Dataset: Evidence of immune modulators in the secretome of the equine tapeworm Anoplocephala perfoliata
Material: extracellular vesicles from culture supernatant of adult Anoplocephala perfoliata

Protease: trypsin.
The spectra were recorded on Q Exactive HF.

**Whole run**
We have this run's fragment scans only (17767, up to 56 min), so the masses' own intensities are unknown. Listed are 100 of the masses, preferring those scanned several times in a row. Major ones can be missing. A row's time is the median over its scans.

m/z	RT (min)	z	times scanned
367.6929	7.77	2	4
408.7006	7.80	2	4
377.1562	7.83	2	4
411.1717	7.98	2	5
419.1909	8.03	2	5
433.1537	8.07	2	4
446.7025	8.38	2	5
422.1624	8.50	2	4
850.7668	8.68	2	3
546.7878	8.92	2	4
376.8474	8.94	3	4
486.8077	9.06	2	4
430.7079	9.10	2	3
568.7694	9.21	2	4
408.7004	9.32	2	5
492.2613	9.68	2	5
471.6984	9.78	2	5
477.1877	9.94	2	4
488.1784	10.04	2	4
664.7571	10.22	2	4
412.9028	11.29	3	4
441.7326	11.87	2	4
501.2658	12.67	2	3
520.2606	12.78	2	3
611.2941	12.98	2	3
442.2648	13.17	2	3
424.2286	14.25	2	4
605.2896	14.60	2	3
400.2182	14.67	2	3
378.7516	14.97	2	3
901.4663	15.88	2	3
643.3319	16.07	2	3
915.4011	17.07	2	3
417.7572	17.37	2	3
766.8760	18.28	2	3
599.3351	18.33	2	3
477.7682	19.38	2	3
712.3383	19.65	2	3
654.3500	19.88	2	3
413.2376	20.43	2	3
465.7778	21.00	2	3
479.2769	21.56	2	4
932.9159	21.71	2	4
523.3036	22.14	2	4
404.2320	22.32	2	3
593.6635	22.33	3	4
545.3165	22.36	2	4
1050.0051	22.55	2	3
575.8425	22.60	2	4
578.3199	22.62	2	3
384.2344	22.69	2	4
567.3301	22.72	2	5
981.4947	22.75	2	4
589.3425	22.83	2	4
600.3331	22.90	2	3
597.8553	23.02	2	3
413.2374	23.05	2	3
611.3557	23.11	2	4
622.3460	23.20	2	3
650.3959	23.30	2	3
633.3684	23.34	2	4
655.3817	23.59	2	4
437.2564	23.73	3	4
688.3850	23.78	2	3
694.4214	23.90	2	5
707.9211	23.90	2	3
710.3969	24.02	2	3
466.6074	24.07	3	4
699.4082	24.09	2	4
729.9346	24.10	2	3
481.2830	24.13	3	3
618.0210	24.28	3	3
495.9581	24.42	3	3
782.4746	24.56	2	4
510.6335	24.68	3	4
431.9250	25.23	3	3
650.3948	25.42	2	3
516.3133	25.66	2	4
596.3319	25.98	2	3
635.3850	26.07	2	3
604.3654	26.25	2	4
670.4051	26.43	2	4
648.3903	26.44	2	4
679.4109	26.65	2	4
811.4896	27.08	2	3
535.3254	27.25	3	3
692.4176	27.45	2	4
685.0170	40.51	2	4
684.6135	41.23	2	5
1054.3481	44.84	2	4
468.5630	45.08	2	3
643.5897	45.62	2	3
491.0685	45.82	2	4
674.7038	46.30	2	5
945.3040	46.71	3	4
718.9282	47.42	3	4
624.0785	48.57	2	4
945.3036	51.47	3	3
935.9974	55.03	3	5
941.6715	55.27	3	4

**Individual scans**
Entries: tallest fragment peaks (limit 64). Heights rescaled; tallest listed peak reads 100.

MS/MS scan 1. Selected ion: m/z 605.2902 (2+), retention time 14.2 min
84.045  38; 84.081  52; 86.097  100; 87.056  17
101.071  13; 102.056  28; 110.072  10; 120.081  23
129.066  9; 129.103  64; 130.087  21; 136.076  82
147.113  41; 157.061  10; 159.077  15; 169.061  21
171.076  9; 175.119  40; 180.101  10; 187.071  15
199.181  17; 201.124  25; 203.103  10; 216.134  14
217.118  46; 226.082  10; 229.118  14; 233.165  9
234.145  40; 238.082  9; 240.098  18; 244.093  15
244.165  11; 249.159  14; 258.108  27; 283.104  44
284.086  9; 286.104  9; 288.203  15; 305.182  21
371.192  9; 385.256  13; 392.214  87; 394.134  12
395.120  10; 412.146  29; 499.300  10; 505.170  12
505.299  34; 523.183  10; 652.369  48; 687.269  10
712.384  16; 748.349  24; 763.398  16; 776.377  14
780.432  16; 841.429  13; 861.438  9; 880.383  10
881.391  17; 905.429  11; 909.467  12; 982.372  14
Possible identities:
- EGNEQFISASK (prob. 99%)
Fragment annotation:
m/z 84.045: imm(E-H2O)
m/z 84.081: imm(K-NH3)
m/z 86.097: imm(L/I)
m/z 87.056: imm(N)
m/z 101.071: imm(Q)
m/z 102.056: a1
m/z 120.081: imm(F)
m/z 129.103: y1-H2O
m/z 130.087: y1-NH3
m/z 147.113: y1
m/z 159.077: a2
m/z 169.061: b2-H2O
m/z 187.071: b2
m/z 201.124: internal IS
m/z 216.134: y2-H2O
m/z 217.118: y2-NH3
m/z 226.082: internal NE-H2O
m/z 234.145: y2
m/z 240.098: internal EQ-H2O
m/z 244.093: internal NE
m/z 258.108: internal EQ
m/z 283.104: b3-H2O
m/z 284.086: b3-NH3
m/z 305.182: y3
m/z 392.214: y4
m/z 412.146: b4-H2O
m/z 505.299: y5
m/z 652.369: y6
m/z 687.269: b6-H2O
m/z 763.398: y7-NH3
m/z 780.432: y7
m/z 909.467: y8

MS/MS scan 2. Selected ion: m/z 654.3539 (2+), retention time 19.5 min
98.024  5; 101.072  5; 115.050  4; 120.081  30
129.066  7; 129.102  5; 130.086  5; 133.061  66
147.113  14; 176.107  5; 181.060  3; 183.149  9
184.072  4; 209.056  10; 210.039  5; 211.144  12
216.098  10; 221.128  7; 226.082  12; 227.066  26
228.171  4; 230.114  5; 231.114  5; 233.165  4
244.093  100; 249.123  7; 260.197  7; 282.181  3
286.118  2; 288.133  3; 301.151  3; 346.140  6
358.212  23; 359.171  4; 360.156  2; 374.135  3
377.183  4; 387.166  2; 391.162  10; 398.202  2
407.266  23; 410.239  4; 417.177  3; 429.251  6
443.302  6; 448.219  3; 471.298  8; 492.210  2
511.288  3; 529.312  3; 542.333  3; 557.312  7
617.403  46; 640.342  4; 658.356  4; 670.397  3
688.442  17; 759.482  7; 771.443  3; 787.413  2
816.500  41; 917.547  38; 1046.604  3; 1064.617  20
Possible identities:
- DQFTGAAPIFIK (prob. 99%)
Fragment annotation:
m/z 101.072: imm(Q)
m/z 120.081: imm(F)
m/z 129.066: internal GA
m/z 129.102: y1-H2O
m/z 130.086: y1-NH3
m/z 147.113: y1
m/z 183.149: internal PI-CO
m/z 211.144: internal PI
m/z 216.098: a2
m/z 221.128: internal FT-CO
m/z 226.082: b2-H2O
m/z 227.066: b2-NH3
m/z 230.114: internal TGA
m/z 231.114: internal FT-H2O
m/z 244.093: b2
m/z 249.123: internal FT
m/z 260.197: y2
m/z 282.181: internal API
m/z 301.151: internal TGAA
m/z 358.212: internal PIF
m/z 359.171: internal QFT-H2O
m/z 374.135: b3-NH3
m/z 377.183: internal QFT
m/z 391.162: b3
m/z 407.266: y3
m/z 429.251: internal APIF
m/z 471.298: internal PIFI
m/z 492.210: b4
m/z 617.403: y5
m/z 688.442: y6
m/z 759.482: y7
m/z 816.500: y8
m/z 917.547: y9
m/z 1046.604: y10-H2O
m/z 1064.617: y10

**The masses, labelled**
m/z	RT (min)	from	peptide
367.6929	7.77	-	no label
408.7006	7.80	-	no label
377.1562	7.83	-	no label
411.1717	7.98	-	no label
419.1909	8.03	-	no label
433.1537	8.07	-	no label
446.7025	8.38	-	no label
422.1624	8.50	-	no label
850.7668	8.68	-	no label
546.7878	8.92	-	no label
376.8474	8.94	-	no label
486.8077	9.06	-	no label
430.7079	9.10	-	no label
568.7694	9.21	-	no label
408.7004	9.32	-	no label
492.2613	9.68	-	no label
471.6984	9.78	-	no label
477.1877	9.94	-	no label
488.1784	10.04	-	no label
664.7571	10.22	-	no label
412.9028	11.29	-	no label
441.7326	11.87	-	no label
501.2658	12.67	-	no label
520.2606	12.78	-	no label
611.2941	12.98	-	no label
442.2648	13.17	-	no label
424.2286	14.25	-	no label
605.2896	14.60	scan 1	EGNEQFISASK
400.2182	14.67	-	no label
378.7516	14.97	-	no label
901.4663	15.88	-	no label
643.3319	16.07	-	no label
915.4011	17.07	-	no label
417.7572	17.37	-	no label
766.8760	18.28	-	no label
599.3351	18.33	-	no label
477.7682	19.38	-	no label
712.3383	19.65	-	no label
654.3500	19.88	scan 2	DQFTGAAPIFIK
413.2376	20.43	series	likely an ethoxylated polymer, one of a series 44.026 Da apart in neutral mass
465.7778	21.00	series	likely an ethoxylated polymer, one of a series 44.026 Da apart in neutral mass
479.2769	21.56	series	likely an ethoxylated polymer, one of a series 44.026 Da apart in neutral mass
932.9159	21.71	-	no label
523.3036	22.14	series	likely an ethoxylated polymer, one of a series 44.026 Da apart in neutral mass
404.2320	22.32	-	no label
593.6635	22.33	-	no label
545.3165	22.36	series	likely an ethoxylated polymer, one of a series 44.026 Da apart in neutral mass
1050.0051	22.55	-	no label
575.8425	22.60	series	likely an ethoxylated polymer, one of a series 44.026 Da apart in neutral mass
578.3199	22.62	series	likely an ethoxylated polymer, one of a series 44.026 Da apart in neutral mass
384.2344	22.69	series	likely an ethoxylated polymer, one of a series 44.026 Da apart in neutral mass
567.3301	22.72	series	likely an ethoxylated polymer, one of a series 44.026 Da apart in neutral mass
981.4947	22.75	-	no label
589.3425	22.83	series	likely an ethoxylated polymer, one of a series 44.026 Da apart in neutral mass
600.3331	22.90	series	likely an ethoxylated polymer, one of a series 44.026 Da apart in neutral mass
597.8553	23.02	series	likely an ethoxylated polymer, one of a series 44.026 Da apart in neutral mass
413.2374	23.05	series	likely an ethoxylated polymer, one of a series 44.026 Da apart in neutral mass
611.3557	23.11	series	likely an ethoxylated polymer, one of a series 44.026 Da apart in neutral mass
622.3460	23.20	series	likely an ethoxylated polymer, one of a series 44.026 Da apart in neutral mass
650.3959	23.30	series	likely an ethoxylated polymer, one of a series 44.026 Da apart in neutral mass
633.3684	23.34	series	likely an ethoxylated polymer, one of a series 44.026 Da apart in neutral mass
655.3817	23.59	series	likely an ethoxylated polymer, one of a series 44.026 Da apart in neutral mass
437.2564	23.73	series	likely an ethoxylated polymer, one of a series 44.026 Da apart in neutral mass
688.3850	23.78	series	likely an ethoxylated polymer, one of a series 44.026 Da apart in neutral mass
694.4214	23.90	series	likely an ethoxylated polymer, one of a series 44.026 Da apart in neutral mass
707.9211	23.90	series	likely an ethoxylated polymer, one of a series 44.026 Da apart in neutral mass
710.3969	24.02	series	likely an ethoxylated polymer, one of a series 44.026 Da apart in neutral mass
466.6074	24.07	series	likely an ethoxylated polymer, one of a series 44.026 Da apart in neutral mass
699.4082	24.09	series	likely an ethoxylated polymer, one of a series 44.026 Da apart in neutral mass
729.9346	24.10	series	likely an ethoxylated polymer, one of a series 44.026 Da apart in neutral mass
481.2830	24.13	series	likely an ethoxylated polymer, one of a series 44.026 Da apart in neutral mass
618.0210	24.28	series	likely an ethoxylated polymer, one of a series 44.026 Da apart in neutral mass
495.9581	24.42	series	likely an ethoxylated polymer, one of a series 44.026 Da apart in neutral mass
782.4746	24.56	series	likely an ethoxylated polymer, one of a series 44.026 Da apart in neutral mass
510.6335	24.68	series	likely an ethoxylated polymer, one of a series 44.026 Da apart in neutral mass
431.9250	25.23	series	likely an ethoxylated polymer, one of a series 44.026 Da apart in neutral mass
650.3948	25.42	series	likely an ethoxylated polymer, one of a series 44.026 Da apart in neutral mass
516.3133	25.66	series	likely an ethoxylated polymer, one of a series 44.026 Da apart in neutral mass
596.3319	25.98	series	likely an ethoxylated polymer, one of a series 44.026 Da apart in neutral mass
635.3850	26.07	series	likely an ethoxylated polymer, one of a series 44.026 Da apart in neutral mass
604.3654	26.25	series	likely an ethoxylated polymer, one of a series 44.026 Da apart in neutral mass
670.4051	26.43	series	likely an ethoxylated polymer, one of a series 44.026 Da apart in neutral mass
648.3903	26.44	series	likely an ethoxylated polymer, one of a series 44.026 Da apart in neutral mass
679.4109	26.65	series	likely an ethoxylated polymer, one of a series 44.026 Da apart in neutral mass
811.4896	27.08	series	likely an ethoxylated polymer, one of a series 44.026 Da apart in neutral mass
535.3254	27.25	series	likely an ethoxylated polymer, one of a series 44.026 Da apart in neutral mass
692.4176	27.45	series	likely an ethoxylated polymer, one of a series 44.026 Da apart in neutral mass
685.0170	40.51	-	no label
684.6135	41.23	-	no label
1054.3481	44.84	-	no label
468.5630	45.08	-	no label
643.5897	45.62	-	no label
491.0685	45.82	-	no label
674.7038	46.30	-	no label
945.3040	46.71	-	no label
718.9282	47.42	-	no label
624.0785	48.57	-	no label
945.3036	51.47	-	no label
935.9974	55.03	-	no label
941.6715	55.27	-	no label